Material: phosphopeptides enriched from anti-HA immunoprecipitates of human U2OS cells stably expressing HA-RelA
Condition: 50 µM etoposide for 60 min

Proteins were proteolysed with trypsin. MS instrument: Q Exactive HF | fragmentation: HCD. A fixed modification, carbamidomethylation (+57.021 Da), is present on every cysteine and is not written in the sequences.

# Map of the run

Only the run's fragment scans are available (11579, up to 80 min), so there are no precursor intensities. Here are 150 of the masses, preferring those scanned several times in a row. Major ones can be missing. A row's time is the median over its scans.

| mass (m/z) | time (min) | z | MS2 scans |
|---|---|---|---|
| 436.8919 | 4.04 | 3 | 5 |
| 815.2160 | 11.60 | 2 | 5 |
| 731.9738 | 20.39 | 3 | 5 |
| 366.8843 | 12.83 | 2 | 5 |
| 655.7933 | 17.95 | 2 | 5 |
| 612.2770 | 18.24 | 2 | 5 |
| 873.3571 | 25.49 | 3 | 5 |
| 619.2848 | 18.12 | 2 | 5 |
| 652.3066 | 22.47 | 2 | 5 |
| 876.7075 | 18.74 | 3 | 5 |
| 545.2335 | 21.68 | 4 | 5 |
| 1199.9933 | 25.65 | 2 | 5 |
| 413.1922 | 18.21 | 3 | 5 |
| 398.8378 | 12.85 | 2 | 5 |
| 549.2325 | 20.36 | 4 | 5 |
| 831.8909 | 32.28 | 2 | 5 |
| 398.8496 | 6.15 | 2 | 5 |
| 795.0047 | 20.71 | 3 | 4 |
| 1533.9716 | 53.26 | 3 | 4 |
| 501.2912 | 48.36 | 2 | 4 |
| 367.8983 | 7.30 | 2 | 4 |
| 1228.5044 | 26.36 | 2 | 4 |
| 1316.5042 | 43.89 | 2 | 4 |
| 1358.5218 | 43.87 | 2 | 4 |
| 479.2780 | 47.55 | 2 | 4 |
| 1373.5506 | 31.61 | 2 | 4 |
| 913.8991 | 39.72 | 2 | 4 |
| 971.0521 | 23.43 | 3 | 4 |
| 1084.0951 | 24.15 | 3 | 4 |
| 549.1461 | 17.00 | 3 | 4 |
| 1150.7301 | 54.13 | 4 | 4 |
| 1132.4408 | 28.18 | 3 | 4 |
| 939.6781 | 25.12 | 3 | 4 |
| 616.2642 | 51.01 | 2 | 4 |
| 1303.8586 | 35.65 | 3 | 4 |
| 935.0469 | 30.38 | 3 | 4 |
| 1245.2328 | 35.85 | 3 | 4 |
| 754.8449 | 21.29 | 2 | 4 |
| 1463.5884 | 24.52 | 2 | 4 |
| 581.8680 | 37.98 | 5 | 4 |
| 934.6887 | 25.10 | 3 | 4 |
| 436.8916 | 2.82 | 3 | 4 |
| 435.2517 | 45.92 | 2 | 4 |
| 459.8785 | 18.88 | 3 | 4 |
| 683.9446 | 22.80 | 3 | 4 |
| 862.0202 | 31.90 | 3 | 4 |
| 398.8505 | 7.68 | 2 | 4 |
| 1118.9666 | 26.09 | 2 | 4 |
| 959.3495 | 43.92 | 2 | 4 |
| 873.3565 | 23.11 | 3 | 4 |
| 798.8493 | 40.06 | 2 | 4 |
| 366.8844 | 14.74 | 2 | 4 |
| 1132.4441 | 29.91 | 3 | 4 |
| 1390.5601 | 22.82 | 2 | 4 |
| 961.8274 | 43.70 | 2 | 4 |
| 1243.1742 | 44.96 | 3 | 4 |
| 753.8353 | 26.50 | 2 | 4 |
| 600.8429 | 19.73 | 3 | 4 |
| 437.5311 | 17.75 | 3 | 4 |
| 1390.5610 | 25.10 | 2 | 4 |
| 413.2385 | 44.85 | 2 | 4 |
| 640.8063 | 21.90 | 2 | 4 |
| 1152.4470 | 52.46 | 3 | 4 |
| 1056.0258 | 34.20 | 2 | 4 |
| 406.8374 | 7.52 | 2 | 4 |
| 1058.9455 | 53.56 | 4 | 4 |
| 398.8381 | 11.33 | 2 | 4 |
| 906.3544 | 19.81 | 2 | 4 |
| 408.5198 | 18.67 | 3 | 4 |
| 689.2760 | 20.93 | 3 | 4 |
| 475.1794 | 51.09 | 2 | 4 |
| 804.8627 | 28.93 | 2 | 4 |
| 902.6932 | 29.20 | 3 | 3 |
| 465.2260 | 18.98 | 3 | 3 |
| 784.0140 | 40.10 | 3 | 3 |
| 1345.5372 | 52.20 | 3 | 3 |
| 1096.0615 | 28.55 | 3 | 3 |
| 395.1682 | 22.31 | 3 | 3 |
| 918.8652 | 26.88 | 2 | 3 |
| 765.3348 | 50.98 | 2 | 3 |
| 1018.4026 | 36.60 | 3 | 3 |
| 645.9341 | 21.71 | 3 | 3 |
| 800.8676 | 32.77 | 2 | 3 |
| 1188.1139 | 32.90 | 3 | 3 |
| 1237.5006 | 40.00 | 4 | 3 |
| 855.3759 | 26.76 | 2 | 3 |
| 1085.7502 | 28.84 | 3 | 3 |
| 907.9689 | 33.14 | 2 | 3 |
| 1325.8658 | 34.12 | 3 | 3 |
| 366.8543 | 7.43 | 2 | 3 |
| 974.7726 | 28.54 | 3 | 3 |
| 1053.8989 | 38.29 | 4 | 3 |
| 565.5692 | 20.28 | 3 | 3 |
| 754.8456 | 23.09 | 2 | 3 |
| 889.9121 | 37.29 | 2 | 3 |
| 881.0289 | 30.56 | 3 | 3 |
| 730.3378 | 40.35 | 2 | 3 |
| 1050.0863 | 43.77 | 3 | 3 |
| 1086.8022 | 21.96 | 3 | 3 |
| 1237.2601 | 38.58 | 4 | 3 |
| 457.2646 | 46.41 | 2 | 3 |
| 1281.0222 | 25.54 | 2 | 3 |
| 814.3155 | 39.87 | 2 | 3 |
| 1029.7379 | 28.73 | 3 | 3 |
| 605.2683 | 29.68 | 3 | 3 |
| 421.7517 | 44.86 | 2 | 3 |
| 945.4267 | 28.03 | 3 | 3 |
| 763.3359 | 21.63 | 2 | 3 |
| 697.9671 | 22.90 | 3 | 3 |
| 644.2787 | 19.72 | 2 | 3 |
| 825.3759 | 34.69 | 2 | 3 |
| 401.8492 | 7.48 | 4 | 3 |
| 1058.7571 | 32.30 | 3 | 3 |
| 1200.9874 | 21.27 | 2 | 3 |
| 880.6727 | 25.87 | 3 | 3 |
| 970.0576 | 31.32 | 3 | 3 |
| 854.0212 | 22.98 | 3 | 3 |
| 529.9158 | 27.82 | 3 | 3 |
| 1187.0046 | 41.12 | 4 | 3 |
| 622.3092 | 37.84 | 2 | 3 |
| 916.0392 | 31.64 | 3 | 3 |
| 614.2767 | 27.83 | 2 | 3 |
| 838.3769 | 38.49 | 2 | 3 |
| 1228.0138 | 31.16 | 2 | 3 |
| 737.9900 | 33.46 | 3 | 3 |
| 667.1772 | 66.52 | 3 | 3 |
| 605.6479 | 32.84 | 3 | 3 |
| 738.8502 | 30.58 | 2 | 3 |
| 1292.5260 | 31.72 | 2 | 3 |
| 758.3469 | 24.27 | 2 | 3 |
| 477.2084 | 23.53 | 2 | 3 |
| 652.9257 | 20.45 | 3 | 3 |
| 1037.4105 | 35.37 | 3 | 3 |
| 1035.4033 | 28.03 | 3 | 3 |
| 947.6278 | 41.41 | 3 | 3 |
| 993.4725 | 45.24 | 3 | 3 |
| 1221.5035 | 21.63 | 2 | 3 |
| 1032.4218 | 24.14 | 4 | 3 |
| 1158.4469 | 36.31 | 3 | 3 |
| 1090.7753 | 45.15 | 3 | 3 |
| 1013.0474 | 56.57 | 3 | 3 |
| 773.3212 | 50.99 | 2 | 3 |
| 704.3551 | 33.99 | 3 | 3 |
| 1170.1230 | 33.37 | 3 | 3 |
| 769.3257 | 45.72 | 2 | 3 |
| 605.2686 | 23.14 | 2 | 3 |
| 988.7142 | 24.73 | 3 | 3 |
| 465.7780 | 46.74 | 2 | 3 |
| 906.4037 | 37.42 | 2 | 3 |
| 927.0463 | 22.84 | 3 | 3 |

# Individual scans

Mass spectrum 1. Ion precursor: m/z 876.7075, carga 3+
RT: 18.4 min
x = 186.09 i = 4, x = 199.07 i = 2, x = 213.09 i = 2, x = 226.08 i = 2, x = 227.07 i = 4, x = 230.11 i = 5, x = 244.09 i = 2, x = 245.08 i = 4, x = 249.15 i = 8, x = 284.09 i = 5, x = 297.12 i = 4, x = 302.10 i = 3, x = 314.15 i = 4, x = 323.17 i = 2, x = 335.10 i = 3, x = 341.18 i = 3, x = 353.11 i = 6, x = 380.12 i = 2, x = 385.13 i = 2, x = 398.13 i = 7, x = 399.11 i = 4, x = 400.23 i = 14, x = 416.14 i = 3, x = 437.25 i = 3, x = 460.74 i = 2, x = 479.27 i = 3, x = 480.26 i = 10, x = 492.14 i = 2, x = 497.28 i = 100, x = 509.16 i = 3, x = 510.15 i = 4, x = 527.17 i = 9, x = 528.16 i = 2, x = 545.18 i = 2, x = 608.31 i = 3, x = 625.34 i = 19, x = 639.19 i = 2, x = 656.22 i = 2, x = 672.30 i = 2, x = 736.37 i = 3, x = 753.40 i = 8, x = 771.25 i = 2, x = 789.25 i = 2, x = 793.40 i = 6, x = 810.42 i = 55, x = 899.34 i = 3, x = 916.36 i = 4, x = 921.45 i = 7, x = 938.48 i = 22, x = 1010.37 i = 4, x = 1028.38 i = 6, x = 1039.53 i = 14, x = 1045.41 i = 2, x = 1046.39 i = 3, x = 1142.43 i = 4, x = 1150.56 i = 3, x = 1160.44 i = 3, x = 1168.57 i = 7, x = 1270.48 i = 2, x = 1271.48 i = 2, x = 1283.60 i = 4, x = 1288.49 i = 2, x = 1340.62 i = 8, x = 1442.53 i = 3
Annotation:
400.23  y3 +PQR
497.28  y4 +P
249.15  y4++
625.34  y5 +Q
753.40  y6 +Q
810.42  y7 +G
938.48  y8 +Q
1039.53  y9 +T
1168.57  y10 +E
1283.60  y11 +D
1340.62  y12 +G
245.08  b2 +ED
302.10  b3 +G
416.14  b4 +N
545.18  b5 +E
789.25  b7 +ED
1046.39  b9 +KE
1160.44  b10 +N
1288.49  b11 +Q
479.27  y4-H2O
480.26  y4-NH3
608.31  y5-NH3
736.37  y6-NH3
793.40  y7-NH3
921.45  y8-NH3
1150.56  y10-H2O
227.07  b2-H2O
284.09  b3-H2O
398.13  b4-H2O
399.11  b4-NH3
527.17  b5-H2O
528.16  b5-NH3
656.22  b6-H2O
771.25  b7-H2O
899.34  b8-H2O
1028.38  b9-H2O
1142.43  b10-H2O
1270.48  b11-H2O
1271.48  b11-NH3
1442.53  b13-H2O
186.09  int. QG
226.08  int. NE-H2O
230.11  int. TQ
244.09  int. NE
314.15  int. QGQ
323.17  int. QPP
Rank 1: EDGNEEDKENQGDETQGQQPPQR
Confidence: 0.99
Other contenders: nothing close

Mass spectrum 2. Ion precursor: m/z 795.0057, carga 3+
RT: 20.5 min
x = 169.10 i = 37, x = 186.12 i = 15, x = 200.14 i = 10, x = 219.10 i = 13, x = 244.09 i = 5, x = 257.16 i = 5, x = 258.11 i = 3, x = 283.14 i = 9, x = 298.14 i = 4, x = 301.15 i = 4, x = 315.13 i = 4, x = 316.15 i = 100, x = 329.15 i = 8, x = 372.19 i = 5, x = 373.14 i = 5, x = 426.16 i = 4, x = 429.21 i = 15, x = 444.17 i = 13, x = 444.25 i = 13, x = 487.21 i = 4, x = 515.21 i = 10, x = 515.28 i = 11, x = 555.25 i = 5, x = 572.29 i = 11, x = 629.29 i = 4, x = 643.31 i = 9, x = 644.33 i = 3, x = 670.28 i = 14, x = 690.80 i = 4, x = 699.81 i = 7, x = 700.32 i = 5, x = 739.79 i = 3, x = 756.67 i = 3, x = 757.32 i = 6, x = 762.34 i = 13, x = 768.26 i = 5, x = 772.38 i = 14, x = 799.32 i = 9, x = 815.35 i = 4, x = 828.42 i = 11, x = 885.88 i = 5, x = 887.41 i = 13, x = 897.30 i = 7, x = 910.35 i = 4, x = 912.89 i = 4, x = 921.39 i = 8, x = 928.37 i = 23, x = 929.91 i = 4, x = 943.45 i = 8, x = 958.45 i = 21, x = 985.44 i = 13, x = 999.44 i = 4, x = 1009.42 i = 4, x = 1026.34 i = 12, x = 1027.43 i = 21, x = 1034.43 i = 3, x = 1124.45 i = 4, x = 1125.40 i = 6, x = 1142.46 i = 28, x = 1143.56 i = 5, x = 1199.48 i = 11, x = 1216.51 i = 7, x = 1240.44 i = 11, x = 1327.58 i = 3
Annotation:
219.10  y2 +AE
316.15  y3 +P
444.25  y4 +K
515.28  y5 +A
644.33  y6 +E
772.38  y8 +GA
887.41  y9 +D
958.45  y10 +A
1143.56  y12 +GK
572.29  y12++
186.12  b2 +KG
257.16  b3 +A
429.21  b5 +GD
768.26  b8 +GS[+79.9663]D
897.30  b9 +E
1026.34  b10 +E
1125.40  b11 +V
1240.44  b12 +D
1034.43  b21++
298.14  y3-H2O
169.10  b2-NH3
555.25  b7-H3PO4
670.28  b8-H3PO4
799.32  b9-H3PO4
928.37  b10-H3PO4
1027.43  b11-H3PO4
1142.46  b12-H3PO4
1199.48  b13-H3PO4
1327.58  b14-H3PO4
699.81  b15-H3PO4++
739.79  b15-H2O++
757.32  b16-H3PO4++
885.88  b19-H3PO4++
921.39  b20-H3PO4++
985.44  b21-H3PO4++
762.34  precursor-H3PO4+++
200.14  int. KA
244.09  int. AGD
258.11  int. GAE
301.15  int. DGK
315.13  int. ADGA
329.15  int. GAEA
372.19  int. DGKA
373.14  int. DGAE
Rank 1: KGAGDGS[+79.9663]DEEVDGKADGAEAKPAE
Confidence: 0.99
Other contenders: nothing close

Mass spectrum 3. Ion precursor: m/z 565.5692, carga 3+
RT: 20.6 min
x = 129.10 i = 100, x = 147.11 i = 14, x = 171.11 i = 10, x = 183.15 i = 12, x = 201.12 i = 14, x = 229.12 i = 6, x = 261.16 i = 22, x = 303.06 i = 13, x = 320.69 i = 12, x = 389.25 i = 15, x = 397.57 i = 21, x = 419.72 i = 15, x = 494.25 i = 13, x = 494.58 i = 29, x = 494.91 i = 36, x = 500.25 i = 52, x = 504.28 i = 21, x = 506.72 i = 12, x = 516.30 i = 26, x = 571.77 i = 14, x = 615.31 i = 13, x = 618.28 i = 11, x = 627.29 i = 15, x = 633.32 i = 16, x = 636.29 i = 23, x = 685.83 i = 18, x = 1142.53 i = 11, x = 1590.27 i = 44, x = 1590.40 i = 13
Annotation:
147.11  y1 +K
261.16  y3 +GG
389.25  y4 +K
504.28  y5 +D
633.32  y6 +E
129.10  y1-H2O
615.31  y6-H2O
Rank 1: KVELS[+79.9663]ES[+79.9663]EEDKGGK
Confidence: 0.90
Other contenders: nothing close

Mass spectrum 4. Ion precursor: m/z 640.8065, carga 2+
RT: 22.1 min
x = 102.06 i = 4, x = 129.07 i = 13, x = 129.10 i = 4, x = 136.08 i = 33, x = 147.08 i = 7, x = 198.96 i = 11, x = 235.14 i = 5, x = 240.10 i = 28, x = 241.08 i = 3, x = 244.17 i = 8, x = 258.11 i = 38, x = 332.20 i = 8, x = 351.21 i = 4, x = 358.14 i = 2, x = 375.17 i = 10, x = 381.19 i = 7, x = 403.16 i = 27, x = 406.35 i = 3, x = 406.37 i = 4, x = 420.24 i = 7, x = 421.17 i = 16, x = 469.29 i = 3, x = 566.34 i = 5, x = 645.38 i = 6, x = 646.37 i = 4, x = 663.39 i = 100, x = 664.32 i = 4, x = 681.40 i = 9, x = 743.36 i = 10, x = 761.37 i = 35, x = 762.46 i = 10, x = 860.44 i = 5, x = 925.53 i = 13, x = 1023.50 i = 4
Annotation:
244.17  y2 +PK
664.32  y5 +PRS[+79.9663]
761.37  y6 +P
381.19  y6++
860.44  y7 +V
1023.50  y8 +Y
258.11  b2 +EQ
421.17  b3 +Y
129.10  y1-H2O
469.29  y4-H3PO4
566.34  y5-H3PO4
663.39  y6-H3PO4
743.36  y6-H2O
332.20  y6-H3PO4++
762.46  y7-H3PO4
925.53  y8-H3PO4
240.10  b2-H2O
241.08  b2-NH3
403.16  b3-H2O
102.06  a1
351.21  int. PPR
136.08  imm(Y)
Rank 1: EQYVPPRS[+79.9663]PK
Confidence: 0.99
Other contenders: nothing close

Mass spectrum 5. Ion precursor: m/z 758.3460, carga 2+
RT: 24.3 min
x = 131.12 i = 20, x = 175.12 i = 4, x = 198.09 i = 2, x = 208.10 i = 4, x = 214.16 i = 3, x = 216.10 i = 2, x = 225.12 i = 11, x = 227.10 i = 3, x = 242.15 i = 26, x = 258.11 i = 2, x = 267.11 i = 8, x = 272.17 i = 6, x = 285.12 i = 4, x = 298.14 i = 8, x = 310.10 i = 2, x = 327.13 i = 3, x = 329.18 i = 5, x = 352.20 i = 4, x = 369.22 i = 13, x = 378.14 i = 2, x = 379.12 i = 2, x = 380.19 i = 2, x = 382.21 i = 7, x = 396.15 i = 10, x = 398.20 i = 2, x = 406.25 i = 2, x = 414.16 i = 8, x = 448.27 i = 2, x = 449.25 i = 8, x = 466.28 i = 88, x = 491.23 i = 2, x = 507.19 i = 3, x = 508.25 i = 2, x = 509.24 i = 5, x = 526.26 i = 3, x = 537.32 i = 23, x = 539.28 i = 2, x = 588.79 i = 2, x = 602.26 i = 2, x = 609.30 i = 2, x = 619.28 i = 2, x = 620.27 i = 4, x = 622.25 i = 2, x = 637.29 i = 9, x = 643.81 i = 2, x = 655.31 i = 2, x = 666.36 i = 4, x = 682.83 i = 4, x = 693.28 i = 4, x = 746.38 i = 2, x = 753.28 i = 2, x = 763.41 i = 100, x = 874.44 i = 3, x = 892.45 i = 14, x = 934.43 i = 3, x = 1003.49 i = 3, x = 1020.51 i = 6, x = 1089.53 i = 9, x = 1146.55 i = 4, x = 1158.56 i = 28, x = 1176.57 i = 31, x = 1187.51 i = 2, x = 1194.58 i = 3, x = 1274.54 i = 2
Annotation:
175.12  y1 +R
272.17  y2 +P
369.22  y3 +P
466.28  y4 +P
537.32  y5 +A
666.36  y6 +E
763.41  y7 +P
382.21  y7++
892.45  y8 +E
1020.51  y9 +Q
1187.51  y10 +S[+79.9663]
1274.54  y11 +S
242.15  b2 +LQ
329.18  b3 +S
753.28  b6 +S[+79.9663]QE
352.20  y3-NH3
448.27  y4-H2O
449.25  y4-NH3
746.38  y7-NH3
874.44  y8-H2O
1003.49  y9-NH3
1089.53  y10-H3PO4
1176.57  y11-H3PO4
588.79  y11-H3PO4++
225.12  b2-NH3
398.20  b4-H3PO4
526.26  b5-H3PO4
655.31  b6-H3PO4
1146.55  b11-H3PO4
214.16  a2
198.09  int. QS-H2O
216.10  int. QS
227.10  int. EP
258.11  int. QE
298.14  int. PEA
Rank 1: LQSS[+79.9663]QEPEAPPPR
Confidence: 0.99
Other contenders: nothing close

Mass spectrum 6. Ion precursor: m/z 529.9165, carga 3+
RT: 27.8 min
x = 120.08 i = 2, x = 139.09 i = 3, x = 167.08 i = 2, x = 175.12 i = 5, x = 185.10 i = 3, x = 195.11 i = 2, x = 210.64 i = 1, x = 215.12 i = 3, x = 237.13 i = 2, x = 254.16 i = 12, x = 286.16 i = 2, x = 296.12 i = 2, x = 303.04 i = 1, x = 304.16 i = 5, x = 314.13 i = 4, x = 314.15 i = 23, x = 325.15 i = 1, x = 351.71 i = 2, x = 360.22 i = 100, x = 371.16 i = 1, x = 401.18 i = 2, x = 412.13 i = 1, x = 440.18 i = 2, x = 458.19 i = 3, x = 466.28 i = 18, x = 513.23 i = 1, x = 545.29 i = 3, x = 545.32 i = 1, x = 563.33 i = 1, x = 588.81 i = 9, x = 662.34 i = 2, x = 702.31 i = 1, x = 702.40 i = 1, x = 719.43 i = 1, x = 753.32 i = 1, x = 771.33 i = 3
Annotation:
175.12  y1 +R
466.28  y4 +PPP
719.43  y6 +PR
360.22  y6++
545.29  y10++
588.81  y11++ +S
662.34  y12++ +F
412.13  b3 +S[+79.9663]PF
254.16  y2-H2O
702.40  y6-NH3
351.71  y6-NH3++
167.08  b2-H3PO4
314.15  b3-H3PO4
401.18  b4-H3PO4
771.33  b8-H3PO4
195.11  int. PP
296.12  int. PTD-H2O
314.13  int. PTD
371.16  int. GPTD
545.32  int. PRPPP
120.08  imm(F)
Rank 1: S[+79.9663]PFSGPTDPRPPPR
Confidence: 0.90
Other contenders: nothing close

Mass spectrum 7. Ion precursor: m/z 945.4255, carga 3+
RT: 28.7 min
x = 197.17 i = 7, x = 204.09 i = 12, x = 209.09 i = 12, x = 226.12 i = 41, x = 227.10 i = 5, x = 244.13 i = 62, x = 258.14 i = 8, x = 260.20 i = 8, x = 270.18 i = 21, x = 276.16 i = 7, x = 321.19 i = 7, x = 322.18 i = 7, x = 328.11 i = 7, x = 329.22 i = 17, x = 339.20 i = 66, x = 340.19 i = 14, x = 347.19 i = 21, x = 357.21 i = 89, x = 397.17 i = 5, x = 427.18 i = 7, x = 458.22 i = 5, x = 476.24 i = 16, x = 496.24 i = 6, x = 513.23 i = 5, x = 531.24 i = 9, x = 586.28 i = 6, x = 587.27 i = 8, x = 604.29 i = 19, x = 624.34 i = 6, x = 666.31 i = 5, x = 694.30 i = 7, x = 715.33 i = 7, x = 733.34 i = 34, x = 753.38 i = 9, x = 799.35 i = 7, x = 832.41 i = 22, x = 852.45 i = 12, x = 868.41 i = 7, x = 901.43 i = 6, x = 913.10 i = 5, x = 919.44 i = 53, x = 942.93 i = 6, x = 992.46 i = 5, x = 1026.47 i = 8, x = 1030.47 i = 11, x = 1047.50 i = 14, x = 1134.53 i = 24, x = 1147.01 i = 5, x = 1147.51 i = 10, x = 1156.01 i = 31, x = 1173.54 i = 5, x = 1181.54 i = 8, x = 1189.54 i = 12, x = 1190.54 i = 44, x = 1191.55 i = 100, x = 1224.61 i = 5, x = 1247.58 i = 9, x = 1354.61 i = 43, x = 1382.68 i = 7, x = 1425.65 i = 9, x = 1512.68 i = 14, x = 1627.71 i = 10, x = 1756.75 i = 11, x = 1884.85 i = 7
Annotation:
276.16  y2 +EK
347.19  y3 +A
476.24  y4 +E
604.29  y5 +Q
733.34  y6 +E
832.41  y7 +V
919.44  y8 +S
1047.50  y9 +Q
1134.53  y10 +S
1191.55  y11 +G
1354.61  y12 +Y
1425.65  y13 +A
1512.68  y14 +S
1627.71  y15 +D
1756.75  y16 +E
1884.85  y17 +K
942.93  y17++
992.46  y18++ +V
244.13  b2 +DK
357.21  b3 +L
258.14  y2-H2O
458.22  y4-H2O
586.28  y5-H2O
587.27  y5-NH3
715.33  y6-H2O
901.43  y8-H2O
1030.47  y9-NH3
1173.54  y11-H2O
226.12  b2-H2O
227.10  b2-NH3
339.20  b3-H2O
340.19  b3-NH3
624.34  b6-H3PO4
753.38  b7-H3PO4
852.45  b8-H3PO4
1190.54  b10-NH3
1224.61  b11-H3PO4
1382.68  b13-H3PO4
329.22  a3
Rank 1: DKLPST[+79.9663]EVKEDSAYGSQSVEQEAEK
Confidence: 0.60
Other contenders: DKLPS[+79.9663]TEVKEDSAYGSQSVEQEAEK (prob. 0.35)
Same sequence; the site is what is uncertain.

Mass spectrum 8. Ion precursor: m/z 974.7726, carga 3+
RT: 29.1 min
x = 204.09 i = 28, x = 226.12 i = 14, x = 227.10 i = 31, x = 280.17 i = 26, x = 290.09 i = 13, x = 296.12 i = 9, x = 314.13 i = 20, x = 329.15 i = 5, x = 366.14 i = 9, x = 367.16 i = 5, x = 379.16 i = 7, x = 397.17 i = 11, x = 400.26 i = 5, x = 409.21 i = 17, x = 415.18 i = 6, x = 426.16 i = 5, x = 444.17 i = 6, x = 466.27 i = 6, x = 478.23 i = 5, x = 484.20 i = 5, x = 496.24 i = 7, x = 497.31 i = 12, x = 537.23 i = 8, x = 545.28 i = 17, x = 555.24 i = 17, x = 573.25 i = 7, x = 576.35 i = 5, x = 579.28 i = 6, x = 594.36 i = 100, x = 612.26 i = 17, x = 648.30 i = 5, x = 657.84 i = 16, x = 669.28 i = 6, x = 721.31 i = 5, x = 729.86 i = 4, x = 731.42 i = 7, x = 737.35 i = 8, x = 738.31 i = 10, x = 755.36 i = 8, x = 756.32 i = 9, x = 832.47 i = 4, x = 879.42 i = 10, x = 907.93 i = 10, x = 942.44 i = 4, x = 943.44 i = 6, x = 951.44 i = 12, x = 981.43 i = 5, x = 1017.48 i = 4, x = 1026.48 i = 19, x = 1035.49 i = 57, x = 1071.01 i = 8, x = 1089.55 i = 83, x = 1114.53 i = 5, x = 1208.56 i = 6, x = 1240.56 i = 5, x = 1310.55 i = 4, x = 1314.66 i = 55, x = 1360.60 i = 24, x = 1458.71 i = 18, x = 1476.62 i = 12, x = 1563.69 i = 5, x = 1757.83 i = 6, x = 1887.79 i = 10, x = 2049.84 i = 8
Annotation:
400.26  y4
497.31  y5 +P
594.36  y6 +P
731.42  y7 +H
832.47  y8 +T
1089.55  y10 +PC
545.28  y10++
1314.66  y12 +PQ
657.84  y12++
1458.71  y14 +GS
729.86  y14++
1757.83  y17 +PSD
879.42  y17++
907.93  y18++ +G
951.44  y19++ +S
1035.49  y21++ +PA
1071.01  y22++ +A
1114.53  y23++ +S
1208.56  y25++ +ST
942.44  y19-H2O++
1026.48  y21-H2O++
280.17  b3-H3PO4
409.21  b4-H3PO4
496.24  b5-H3PO4
755.36  b8-H3PO4
226.12  int. PQ
227.10  int. PE
296.12  int. PES-H2O
314.13  int. PES
329.15  int. SGPS
415.18  int. PEST
444.17  int. PSDGS
573.25  int. PESTSA
721.31  int. PQPCTH
Rank 1: S[+79.9663]LPESTSAPASGPSDGSPQPCTHPPGPVK
Confidence: 0.95
Other contenders: nothing close

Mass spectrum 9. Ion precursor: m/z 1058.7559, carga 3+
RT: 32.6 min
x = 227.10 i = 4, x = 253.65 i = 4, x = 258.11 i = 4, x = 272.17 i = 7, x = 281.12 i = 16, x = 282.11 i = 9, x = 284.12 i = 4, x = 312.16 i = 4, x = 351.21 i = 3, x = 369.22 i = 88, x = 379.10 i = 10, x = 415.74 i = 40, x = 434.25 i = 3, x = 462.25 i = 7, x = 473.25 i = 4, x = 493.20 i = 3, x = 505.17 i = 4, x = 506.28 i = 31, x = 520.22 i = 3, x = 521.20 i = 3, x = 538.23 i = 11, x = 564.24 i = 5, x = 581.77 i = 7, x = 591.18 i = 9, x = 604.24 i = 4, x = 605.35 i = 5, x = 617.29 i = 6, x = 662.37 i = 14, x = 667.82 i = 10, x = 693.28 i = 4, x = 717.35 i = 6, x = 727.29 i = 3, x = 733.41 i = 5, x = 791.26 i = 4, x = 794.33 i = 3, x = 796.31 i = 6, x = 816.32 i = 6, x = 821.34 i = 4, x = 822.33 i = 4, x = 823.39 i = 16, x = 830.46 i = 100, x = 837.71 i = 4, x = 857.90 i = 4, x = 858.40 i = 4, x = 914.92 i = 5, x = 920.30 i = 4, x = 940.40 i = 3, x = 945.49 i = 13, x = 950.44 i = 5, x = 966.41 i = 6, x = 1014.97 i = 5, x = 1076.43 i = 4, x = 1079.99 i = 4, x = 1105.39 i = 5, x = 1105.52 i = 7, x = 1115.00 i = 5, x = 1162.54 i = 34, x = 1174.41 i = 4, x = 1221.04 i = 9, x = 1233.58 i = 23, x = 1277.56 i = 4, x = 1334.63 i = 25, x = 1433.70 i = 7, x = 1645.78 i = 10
Annotation:
272.17  y2 +PR
369.22  y3 +P
506.28  y4 +H
253.65  y4++
605.35  y5 +V
662.37  y6 +G
733.41  y7 +A
830.46  y8 +P
415.74  y8++
945.49  y9 +D
473.25  y9++
1105.52  y10 +C
1162.54  y11 +G
581.77  y11++
1233.58  y12 +A
617.29  y12++
1334.63  y13 +T
667.82  y13++
1433.70  y14 +V
717.35  y14++
1645.78  y16 +PD
823.39  y16++
258.11  b3 +AGE
351.21  y3-H2O
857.90  y17-H3PO4++
914.92  y18-H3PO4++
950.44  y19-H3PO4++
1014.97  y20-H3PO4++
1115.00  y22-H3PO4++
1221.04  y24-H3PO4++
538.23  b6-H3PO4
821.34  b9-H3PO4
227.10  int. EP
284.12  int. GEP
312.16  int. PDV
379.10  int. PNS[+79.9663]
462.25  int. PAGVH
591.18  int. PNS[+79.9663]PD
858.40  y17-H3PO4++ 13C
Rank 1: AGEPNS[+79.9663]PDAEEANS[+79.9663]PDVTAGCDPAGVHPPR
Confidence: 0.99
Other contenders: nothing close

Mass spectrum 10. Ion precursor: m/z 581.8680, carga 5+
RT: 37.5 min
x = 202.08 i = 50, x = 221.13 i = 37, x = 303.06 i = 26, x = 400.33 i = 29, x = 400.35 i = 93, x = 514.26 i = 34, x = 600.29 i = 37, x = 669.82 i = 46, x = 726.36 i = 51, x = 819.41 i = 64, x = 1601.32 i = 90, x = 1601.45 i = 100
Annotation:
514.26  y4
669.82  y11++
726.36  y12++ +L
819.41  y14++ +SV
202.08  b2 +SN
Rank 1: SNWEAGNTFTCSVLHEGLHNHHTEK
Confidence: 0.60
Other contenders: nothing close

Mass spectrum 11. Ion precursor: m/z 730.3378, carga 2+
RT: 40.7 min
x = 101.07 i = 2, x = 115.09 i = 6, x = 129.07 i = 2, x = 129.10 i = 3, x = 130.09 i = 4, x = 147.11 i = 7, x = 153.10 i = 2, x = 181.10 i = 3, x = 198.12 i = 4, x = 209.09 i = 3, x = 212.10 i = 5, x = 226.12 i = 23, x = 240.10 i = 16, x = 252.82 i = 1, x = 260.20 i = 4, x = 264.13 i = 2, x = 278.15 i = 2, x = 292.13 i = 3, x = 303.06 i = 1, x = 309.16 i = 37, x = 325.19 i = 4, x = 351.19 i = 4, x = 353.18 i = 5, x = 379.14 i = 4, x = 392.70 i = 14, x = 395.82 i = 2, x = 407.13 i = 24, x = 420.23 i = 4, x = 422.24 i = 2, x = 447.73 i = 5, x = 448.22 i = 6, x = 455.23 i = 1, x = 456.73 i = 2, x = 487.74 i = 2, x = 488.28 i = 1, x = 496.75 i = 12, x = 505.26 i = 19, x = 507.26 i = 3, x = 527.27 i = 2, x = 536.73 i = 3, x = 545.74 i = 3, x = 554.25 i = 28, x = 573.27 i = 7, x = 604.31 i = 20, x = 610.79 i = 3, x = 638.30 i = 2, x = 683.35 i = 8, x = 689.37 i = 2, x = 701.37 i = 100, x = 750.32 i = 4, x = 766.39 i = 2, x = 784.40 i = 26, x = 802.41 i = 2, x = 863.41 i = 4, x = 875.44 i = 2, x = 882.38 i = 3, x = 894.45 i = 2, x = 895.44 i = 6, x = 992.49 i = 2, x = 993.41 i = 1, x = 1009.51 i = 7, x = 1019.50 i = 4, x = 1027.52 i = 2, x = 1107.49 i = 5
Annotation:
147.11  y1 +K
260.20  y2 +L
420.23  y3 +C
507.26  y4 +S
604.31  y5 +P
701.37  y6 +P
351.19  y6++
882.38  y7 +T[+79.9663]
1107.49  y9 +PQ
554.25  y9++
610.79  y10++ +L
240.10  b2 +[-17.0265]-QQ
353.18  b3 +L
129.10  y1-H2O
130.09  y1-NH3
683.35  y6-H2O
784.40  y7-H3PO4
392.70  y7-H3PO4++
993.41  y8-NH3
456.73  y8-H3PO4++
1009.51  y9-H3PO4
505.26  y9-H3PO4++
545.74  y9-NH3++
212.10  a2
325.19  a3
198.12  int. PQ-CO
226.12  int. PQ
407.13  int. PQT[+79.9663]
101.07  imm(Q)
Rank 1: [-17.0265]-QQLPQT[+79.9663]PPSCLK
Confidence: 0.99
Other contenders: nothing close

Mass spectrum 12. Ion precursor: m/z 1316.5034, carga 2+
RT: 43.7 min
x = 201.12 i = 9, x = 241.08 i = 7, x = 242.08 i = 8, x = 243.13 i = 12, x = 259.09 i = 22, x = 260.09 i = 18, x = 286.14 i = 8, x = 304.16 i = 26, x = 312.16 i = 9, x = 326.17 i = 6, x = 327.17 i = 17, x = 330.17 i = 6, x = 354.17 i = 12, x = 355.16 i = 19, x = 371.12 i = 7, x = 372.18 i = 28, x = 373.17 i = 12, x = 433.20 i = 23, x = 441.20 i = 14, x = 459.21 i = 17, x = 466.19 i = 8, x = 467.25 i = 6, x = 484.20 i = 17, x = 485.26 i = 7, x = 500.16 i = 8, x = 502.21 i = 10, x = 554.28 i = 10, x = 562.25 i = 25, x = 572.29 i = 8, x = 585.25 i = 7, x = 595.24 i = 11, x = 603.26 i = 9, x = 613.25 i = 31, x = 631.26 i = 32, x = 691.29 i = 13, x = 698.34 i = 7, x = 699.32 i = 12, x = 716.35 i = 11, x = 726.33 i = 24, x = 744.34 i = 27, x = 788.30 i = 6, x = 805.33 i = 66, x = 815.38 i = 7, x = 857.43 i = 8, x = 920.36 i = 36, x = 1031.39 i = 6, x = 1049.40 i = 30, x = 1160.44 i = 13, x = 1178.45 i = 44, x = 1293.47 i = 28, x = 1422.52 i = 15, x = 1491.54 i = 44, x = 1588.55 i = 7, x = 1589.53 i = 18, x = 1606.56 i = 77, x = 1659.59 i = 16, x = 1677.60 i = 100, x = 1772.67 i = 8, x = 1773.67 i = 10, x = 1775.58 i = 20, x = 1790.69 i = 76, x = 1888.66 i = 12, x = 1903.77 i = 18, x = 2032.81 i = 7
Annotation:
304.16  y2 +ER
433.20  y3 +E
562.25  y4 +E
691.29  y5 +E
805.33  y6 +N
920.36  y7 +D
1049.40  y8 +E
1178.45  y9 +E
1293.47  y10 +D
1422.52  y11 +E
1775.58  y14 +ADS[+79.9663]
1888.66  y15 +L
260.09  b3 +GDS
373.17  b4 +I
502.21  b5 +E
631.26  b6 +E
744.34  b7 +I
857.43  b8 +L
788.30  y6-NH3
1031.39  y8-H2O
1160.44  y9-H2O
1491.54  y12-H3PO4
1606.56  y13-H3PO4
1677.60  y14-H3PO4
1790.69  y15-H3PO4
1903.77  y16-H3PO4
2032.81  y17-H3PO4
242.08  b3-H2O
355.16  b4-H2O
484.20  b5-H2O
613.25  b6-H2O
726.33  b7-H2O
603.26  a6
716.35  a7
201.12  int. SI
241.08  int. EE-H2O
243.13  int. IE
259.09  int. EE
312.16  int. SIE-H2O
330.17  int. SIE
354.17  int. IEE-H2O
372.18  int. IEE
459.21  int. SIEE
485.26  int. IEEI
Rank 1: GDSIEEILADS[+79.9663]EDEEDNEEEER
Confidence: 0.99
Other contenders: nothing close

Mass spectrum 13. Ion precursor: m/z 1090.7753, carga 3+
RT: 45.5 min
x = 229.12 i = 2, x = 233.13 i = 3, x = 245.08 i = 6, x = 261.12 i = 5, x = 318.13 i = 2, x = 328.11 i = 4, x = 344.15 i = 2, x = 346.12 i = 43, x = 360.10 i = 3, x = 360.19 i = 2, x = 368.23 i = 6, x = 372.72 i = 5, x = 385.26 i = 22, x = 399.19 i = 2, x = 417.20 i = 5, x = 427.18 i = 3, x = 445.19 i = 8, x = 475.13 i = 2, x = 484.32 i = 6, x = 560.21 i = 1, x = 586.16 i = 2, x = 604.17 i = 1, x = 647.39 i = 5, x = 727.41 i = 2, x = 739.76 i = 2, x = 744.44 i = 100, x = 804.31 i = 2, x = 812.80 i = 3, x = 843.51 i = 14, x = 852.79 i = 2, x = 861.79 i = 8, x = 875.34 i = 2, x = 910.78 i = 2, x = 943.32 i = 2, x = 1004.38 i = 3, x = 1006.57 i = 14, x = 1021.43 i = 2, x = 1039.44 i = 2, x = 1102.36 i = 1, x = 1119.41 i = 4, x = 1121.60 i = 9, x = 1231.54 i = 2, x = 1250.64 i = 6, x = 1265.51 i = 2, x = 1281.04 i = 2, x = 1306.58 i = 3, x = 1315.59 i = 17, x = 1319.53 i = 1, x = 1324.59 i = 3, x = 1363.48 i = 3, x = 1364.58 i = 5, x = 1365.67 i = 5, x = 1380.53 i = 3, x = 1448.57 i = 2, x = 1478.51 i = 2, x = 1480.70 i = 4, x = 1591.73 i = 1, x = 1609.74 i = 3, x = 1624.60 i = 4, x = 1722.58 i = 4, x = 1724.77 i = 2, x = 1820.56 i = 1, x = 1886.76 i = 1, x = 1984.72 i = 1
Annotation:
385.26  y3 +PLR
484.32  y4 +V
647.39  y5 +Y
744.44  y6 +P
372.72  y6++
843.51  y7 +V
1006.57  y8 +Y
1121.60  y9 +D
1250.64  y10 +E
1365.67  y11 +D
1480.70  y12 +D
1609.74  y13 +E
1724.77  y14 +D
346.12  b3 +TDE
445.19  b4 +V
368.23  y3-NH3
727.41  y6-NH3
1591.73  y13-H2O
1364.58  y24-H3PO4++
328.11  b3-H2O
427.18  b4-H2O
1319.53  b13-H3PO4
1448.57  b14-H3PO4
318.13  a3
417.20  a4
229.12  int. EV
233.13  int. PY-CO
245.08  int. DE
261.12  int. PY
344.15  int. DEV
360.10  int. DED
360.19  int. YVP
475.13  int. DEDD
Rank 1: TDEVPAGGS[+79.9663]RS[+79.9663]EAEDEDDEDYVPYVPLR
Confidence: 0.99
Other contenders: nothing close

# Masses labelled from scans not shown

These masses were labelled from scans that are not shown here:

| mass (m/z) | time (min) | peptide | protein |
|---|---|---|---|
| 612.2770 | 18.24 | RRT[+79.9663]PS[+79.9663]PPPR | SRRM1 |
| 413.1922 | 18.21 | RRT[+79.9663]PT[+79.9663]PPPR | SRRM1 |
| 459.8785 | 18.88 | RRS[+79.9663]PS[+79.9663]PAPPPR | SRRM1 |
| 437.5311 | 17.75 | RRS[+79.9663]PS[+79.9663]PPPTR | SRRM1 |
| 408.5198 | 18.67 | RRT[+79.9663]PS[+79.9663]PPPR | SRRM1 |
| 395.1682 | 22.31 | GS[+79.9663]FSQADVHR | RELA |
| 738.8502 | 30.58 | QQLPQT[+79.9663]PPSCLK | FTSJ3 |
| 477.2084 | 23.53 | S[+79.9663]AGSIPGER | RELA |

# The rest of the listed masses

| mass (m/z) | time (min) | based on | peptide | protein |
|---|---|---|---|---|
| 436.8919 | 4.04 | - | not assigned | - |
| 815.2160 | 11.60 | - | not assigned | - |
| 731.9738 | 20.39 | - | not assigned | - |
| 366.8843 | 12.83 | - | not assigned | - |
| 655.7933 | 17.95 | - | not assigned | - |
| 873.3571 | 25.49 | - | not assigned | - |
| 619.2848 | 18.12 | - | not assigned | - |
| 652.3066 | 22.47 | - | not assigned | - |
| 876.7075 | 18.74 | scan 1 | EDGNEEDKENQGDETQGQQPPQR | YBX1 |
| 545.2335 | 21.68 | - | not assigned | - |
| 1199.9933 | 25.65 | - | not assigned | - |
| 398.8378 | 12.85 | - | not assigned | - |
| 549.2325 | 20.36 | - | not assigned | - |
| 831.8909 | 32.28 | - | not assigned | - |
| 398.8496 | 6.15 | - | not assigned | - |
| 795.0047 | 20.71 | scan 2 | KGAGDGS[+79.9663]DEEVDGKADGAEAKPAE | MYH9 |
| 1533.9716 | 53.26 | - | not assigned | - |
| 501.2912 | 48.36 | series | probably an ethoxylated polymer, in a series 44.026 Da apart in neutral mass | - |
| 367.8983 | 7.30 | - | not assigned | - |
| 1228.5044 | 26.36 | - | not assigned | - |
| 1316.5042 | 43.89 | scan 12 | GDSIEEILADS[+79.9663]EDEEDNEEEER | RRP12 |
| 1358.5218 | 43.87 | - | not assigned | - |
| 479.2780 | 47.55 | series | probably an ethoxylated polymer, in a series 44.026 Da apart in neutral mass | - |
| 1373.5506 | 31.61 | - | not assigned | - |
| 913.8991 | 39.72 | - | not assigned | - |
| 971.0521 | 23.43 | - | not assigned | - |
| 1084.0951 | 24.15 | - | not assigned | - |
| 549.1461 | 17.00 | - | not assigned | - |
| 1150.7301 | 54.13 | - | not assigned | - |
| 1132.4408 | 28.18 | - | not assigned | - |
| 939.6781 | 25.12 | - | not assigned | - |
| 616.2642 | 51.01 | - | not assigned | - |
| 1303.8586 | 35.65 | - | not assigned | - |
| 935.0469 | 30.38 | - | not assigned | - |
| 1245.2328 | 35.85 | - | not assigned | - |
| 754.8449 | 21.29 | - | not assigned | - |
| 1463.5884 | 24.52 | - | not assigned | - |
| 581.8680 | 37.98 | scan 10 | SNWEAGNTFTCSVLHEGLHNHHTEK (uncertain) | - |
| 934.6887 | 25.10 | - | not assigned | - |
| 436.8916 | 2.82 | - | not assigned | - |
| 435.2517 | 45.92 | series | probably an ethoxylated polymer, in a series 44.026 Da apart in neutral mass | - |
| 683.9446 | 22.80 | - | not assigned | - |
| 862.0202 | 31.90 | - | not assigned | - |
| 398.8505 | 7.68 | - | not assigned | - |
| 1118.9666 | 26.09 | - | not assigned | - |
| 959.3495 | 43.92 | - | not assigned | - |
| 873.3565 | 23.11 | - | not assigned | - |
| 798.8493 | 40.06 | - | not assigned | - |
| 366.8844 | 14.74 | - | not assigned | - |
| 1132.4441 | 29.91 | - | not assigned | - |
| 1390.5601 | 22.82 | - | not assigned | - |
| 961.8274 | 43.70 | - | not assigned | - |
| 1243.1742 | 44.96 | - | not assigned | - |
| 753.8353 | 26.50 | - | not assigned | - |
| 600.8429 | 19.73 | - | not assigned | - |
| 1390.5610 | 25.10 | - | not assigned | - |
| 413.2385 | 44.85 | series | probably an ethoxylated polymer, in a series 44.026 Da apart in neutral mass | - |
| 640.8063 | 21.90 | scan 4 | EQYVPPRS[+79.9663]PK | LARP4 |
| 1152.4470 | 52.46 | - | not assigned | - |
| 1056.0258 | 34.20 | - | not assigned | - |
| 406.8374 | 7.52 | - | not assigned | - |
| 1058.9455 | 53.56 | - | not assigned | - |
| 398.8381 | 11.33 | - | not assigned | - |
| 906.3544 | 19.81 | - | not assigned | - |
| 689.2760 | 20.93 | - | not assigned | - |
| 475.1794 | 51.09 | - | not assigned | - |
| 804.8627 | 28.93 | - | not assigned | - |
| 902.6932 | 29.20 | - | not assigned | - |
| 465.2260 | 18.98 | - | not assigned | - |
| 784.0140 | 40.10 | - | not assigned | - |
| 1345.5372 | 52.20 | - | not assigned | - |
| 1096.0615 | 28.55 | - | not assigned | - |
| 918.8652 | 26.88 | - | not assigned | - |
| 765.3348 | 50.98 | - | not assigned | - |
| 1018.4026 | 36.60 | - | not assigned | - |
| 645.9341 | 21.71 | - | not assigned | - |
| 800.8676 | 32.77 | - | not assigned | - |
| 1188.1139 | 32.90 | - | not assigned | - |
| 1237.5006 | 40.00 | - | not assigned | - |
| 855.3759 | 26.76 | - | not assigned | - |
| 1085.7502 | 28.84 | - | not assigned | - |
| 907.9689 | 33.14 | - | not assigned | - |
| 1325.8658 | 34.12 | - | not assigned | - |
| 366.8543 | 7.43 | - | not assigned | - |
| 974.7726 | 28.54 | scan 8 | S[+79.9663]LPESTSAPASGPSDGSPQPCTHPPGPVK | NFKBIE |
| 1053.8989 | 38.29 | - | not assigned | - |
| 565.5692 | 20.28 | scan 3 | KVELS[+79.9663]ES[+79.9663]EEDKGGK | SRRM1 |
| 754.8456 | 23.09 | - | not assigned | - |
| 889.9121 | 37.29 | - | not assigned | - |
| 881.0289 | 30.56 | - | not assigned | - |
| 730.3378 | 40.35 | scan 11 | [-17.0265]-QQLPQT[+79.9663]PPSCLK | FTSJ3 |
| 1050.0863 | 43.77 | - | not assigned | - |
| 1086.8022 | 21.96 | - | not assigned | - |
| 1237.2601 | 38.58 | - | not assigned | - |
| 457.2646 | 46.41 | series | probably an ethoxylated polymer, in a series 44.026 Da apart in neutral mass | - |
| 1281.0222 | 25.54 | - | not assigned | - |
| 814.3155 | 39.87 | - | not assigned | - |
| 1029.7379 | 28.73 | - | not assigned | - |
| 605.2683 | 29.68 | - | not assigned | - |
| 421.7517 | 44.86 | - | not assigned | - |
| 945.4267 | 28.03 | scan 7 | DKLPST[+79.9663]EVKEDSAYGSQSVEQEAEK (site uncertain) | a variant or close relative of NFKB2 |
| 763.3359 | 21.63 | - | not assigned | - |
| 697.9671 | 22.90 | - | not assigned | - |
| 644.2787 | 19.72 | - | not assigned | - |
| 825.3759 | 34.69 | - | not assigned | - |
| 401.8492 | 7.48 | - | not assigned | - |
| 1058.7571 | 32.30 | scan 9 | AGEPNS[+79.9663]PDAEEANS[+79.9663]PDVTAGCDPAGVHPPR | NSUN2 |
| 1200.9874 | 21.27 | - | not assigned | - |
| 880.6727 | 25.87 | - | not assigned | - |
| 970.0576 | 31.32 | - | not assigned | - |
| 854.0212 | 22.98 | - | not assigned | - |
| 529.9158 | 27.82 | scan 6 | S[+79.9663]PFSGPTDPRPPPR | RELA |
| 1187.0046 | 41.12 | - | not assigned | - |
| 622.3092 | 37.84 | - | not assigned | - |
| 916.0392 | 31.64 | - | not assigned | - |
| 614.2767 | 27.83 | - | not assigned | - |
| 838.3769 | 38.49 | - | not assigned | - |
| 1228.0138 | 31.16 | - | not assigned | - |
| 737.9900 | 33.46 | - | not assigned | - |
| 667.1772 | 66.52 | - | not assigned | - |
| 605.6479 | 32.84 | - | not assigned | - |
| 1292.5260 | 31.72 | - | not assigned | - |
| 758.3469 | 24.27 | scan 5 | LQSS[+79.9663]QEPEAPPPR | MAGED2 |
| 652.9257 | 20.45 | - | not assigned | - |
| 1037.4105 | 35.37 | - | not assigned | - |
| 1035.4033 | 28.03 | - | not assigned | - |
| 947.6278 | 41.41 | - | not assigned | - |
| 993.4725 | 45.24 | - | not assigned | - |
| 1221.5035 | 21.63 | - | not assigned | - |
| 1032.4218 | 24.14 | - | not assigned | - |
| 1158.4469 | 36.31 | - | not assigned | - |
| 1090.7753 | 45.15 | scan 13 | TDEVPAGGS[+79.9663]RS[+79.9663]EAEDEDDEDYVPYVPLR | DDX41 |
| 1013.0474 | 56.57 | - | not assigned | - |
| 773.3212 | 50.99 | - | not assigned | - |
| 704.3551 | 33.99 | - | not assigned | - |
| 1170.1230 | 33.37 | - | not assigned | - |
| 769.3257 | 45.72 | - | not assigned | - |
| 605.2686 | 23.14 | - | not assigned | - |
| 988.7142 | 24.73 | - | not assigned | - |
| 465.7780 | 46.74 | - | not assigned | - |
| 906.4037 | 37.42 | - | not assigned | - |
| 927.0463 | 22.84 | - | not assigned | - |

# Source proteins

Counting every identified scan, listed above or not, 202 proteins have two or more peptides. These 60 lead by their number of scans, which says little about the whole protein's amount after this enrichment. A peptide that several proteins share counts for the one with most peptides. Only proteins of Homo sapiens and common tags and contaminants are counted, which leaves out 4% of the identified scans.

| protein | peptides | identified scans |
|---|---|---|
| Serine/arginine repetitive matrix protein 1 (SRRM1, Q8IYB3) | 18 | 56 |
| Transcription factor p65 (RELA, Q04206) | 16 | 33 |
| Treacle protein (TCOF1, Q13428) | 20 | 30 |
| Nuclear factor NF-kappa-B p100 subunit (NFKB2, Q00653) | 13 | 29 |
| pre-rRNA 2'-O-ribose RNA methyltransferase FTSJ3 (FTSJ3, Q8IY81) | 8 | 23 |
| Y-box-binding protein 1 (YBX1, P67809) | 6 | 20 |
| Nuclear factor NF-kappa-B p105 subunit (NFKB1, P19838) | 5 | 18 |
| Breast cancer anti-estrogen resistance protein 3 (BCAR3, O75815) | 7 | 17 |
| RNA cytosine C(5)-methyltransferase NSUN2 (NSUN2, Q08J23) | 5 | 16 |
| La-related protein 4 (LARP4, Q71RC2) | 4 | 15 |
| Plectin (PLEC, Q15149) | 10 | 14 |
| PHD and RING finger domain-containing protein 1 (PHRF1, Q9P1Y6) | 10 | 14 |
| NF-kappa-B inhibitor epsilon (NFKBIE, O00221) | 4 | 14 |
| Myosin-9 (MYH9, P35579) | 3 | 13 |
| RRP12-like protein (RRP12, Q5JTH9) | 3 | 13 |
| NF-kappa-B inhibitor beta (NFKBIB, Q15653) | 7 | 12 |
| ATP-binding cassette sub-family F member 1 (ABCF1, Q8NE71) | 6 | 12 |
| NHS-like protein 3 (NHSL3, Q9P206) | 9 | 11 |
| Nuclear mitotic apparatus protein 1 (NUMA1, Q14980) | 7 | 11 |
| Melanoma-associated antigen D2 (MAGED2, Q9UNF1) | 4 | 11 |
| Dolichyl-diphosphooligosaccharide--protein glycosyltransferase subunit STT3B (STT3B, Q8TCJ2) | 4 | 11 |
| Rho GTPase-activating protein 23 (ARHGAP23, Q9P227) | 10 | 10 |
| MAP7 domain-containing protein 1 (MAP7D1, Q3KQU3) | 9 | 10 |
| Probable ATP-dependent RNA helicase DDX41 (DDX41, Q9UJV9) | 5 | 10 |
| Alpha-S1-casein (CSN1S1, P02662, Bos taurus), a common contaminant | 5 | 10 |
| BRCA1-A complex subunit RAP80 (UIMC1, Q96RL1) | 6 | 9 |
| Maternal embryonic leucine zipper kinase (MELK, Q14680) | 5 | 9 |
| Histone H1.4 (H1-4, P10412) | 3 | 9 |
| NF-kappa-B inhibitor alpha (NFKBIA, P25963) | 2 | 9 |
| Unconventional myosin-IXb (MYO9B, Q13459) | 6 | 8 |
| Heat shock protein HSP 90-beta (HSP90AB1, P08238) | 4 | 8 |
| Ras GTPase-activating protein nGAP (RASAL2, Q9UJF2) | 6 | 7 |
| Zinc finger protein 281 (ZNF281, Q9Y2X9) | 6 | 7 |
| Coiled-coil domain-containing protein 86 (CCDC86, Q9H6F5) | 5 | 7 |
| Protein SON (SON, P18583) | 5 | 7 |
| Inner centromere protein (INCENP, Q9NQS7) | 5 | 7 |
| Alpha-S2-casein (CSN1S2, P02663, Bos taurus), a common contaminant | 4 | 7 |
| Beta-casein (CSN2, P02666, Bos taurus), a common contaminant | 4 | 7 |
| Kinesin-like protein KIF18B (KIF18B, Q86Y91) | 3 | 7 |
| EZH inhibitory protein (EZHIP, Q86X51) | 5 | 6 |
| Bcl-2-associated transcription factor 1 (BCLAF1, Q9NYF8) | 5 | 6 |
| TNFAIP3-interacting protein 2 (TNIP2, Q8NFZ5) | 4 | 6 |
| Vimentin (VIM, P08670) | 4 | 6 |
| StAR-related lipid transfer protein 13 (STARD13, Q9Y3M8) | 4 | 6 |
| Breast cancer anti-estrogen resistance protein 1 (BCAR1, P56945) | 4 | 6 |
| E3 ubiquitin-protein ligase RBBP6 (RBBP6, Q7Z6E9) | 4 | 6 |
| Oxysterol-binding protein-related protein 3 (OSBPL3, Q9H4L5) | 4 | 6 |
| RNA-binding protein 39 (RBM39, Q14498) | 3 | 6 |
| E3 ubiquitin-protein ligase ZFP91 (ZFP91, Q96JP5) | 2 | 6 |
| Small ribosomal subunit protein uS3 (RPS3, P23396) | 2 | 6 |
| Target of EGR1 protein 1 (TOE1, Q96GM8) | 2 | 6 |
| Protein ELYS (AHCTF1, Q8WYP5) | 5 | 5 |
| Thyroid hormone receptor-associated protein 3 (THRAP3, Q9Y2W1) | 5 | 5 |
| Neuroblast differentiation-associated protein AHNAK (AHNAK, Q09666) | 5 | 5 |
| Serine/arginine repetitive matrix protein 2 (SRRM2, Q9UQ35) | 5 | 5 |
| Disabled homolog 2-interacting protein (DAB2IP, Q5VWQ8) | 4 | 5 |
| Ubiquitin carboxyl-terminal hydrolase 42 (USP42, Q9H9J4) | 4 | 5 |
| Rho guanine nucleotide exchange factor 40 (ARHGEF40, Q8TER5) | 4 | 5 |
| Kinesin-like protein KIF23 (KIF23, Q02241) | 4 | 5 |
| Rho guanine nucleotide exchange factor 2 (ARHGEF2, Q92974) | 4 | 5 |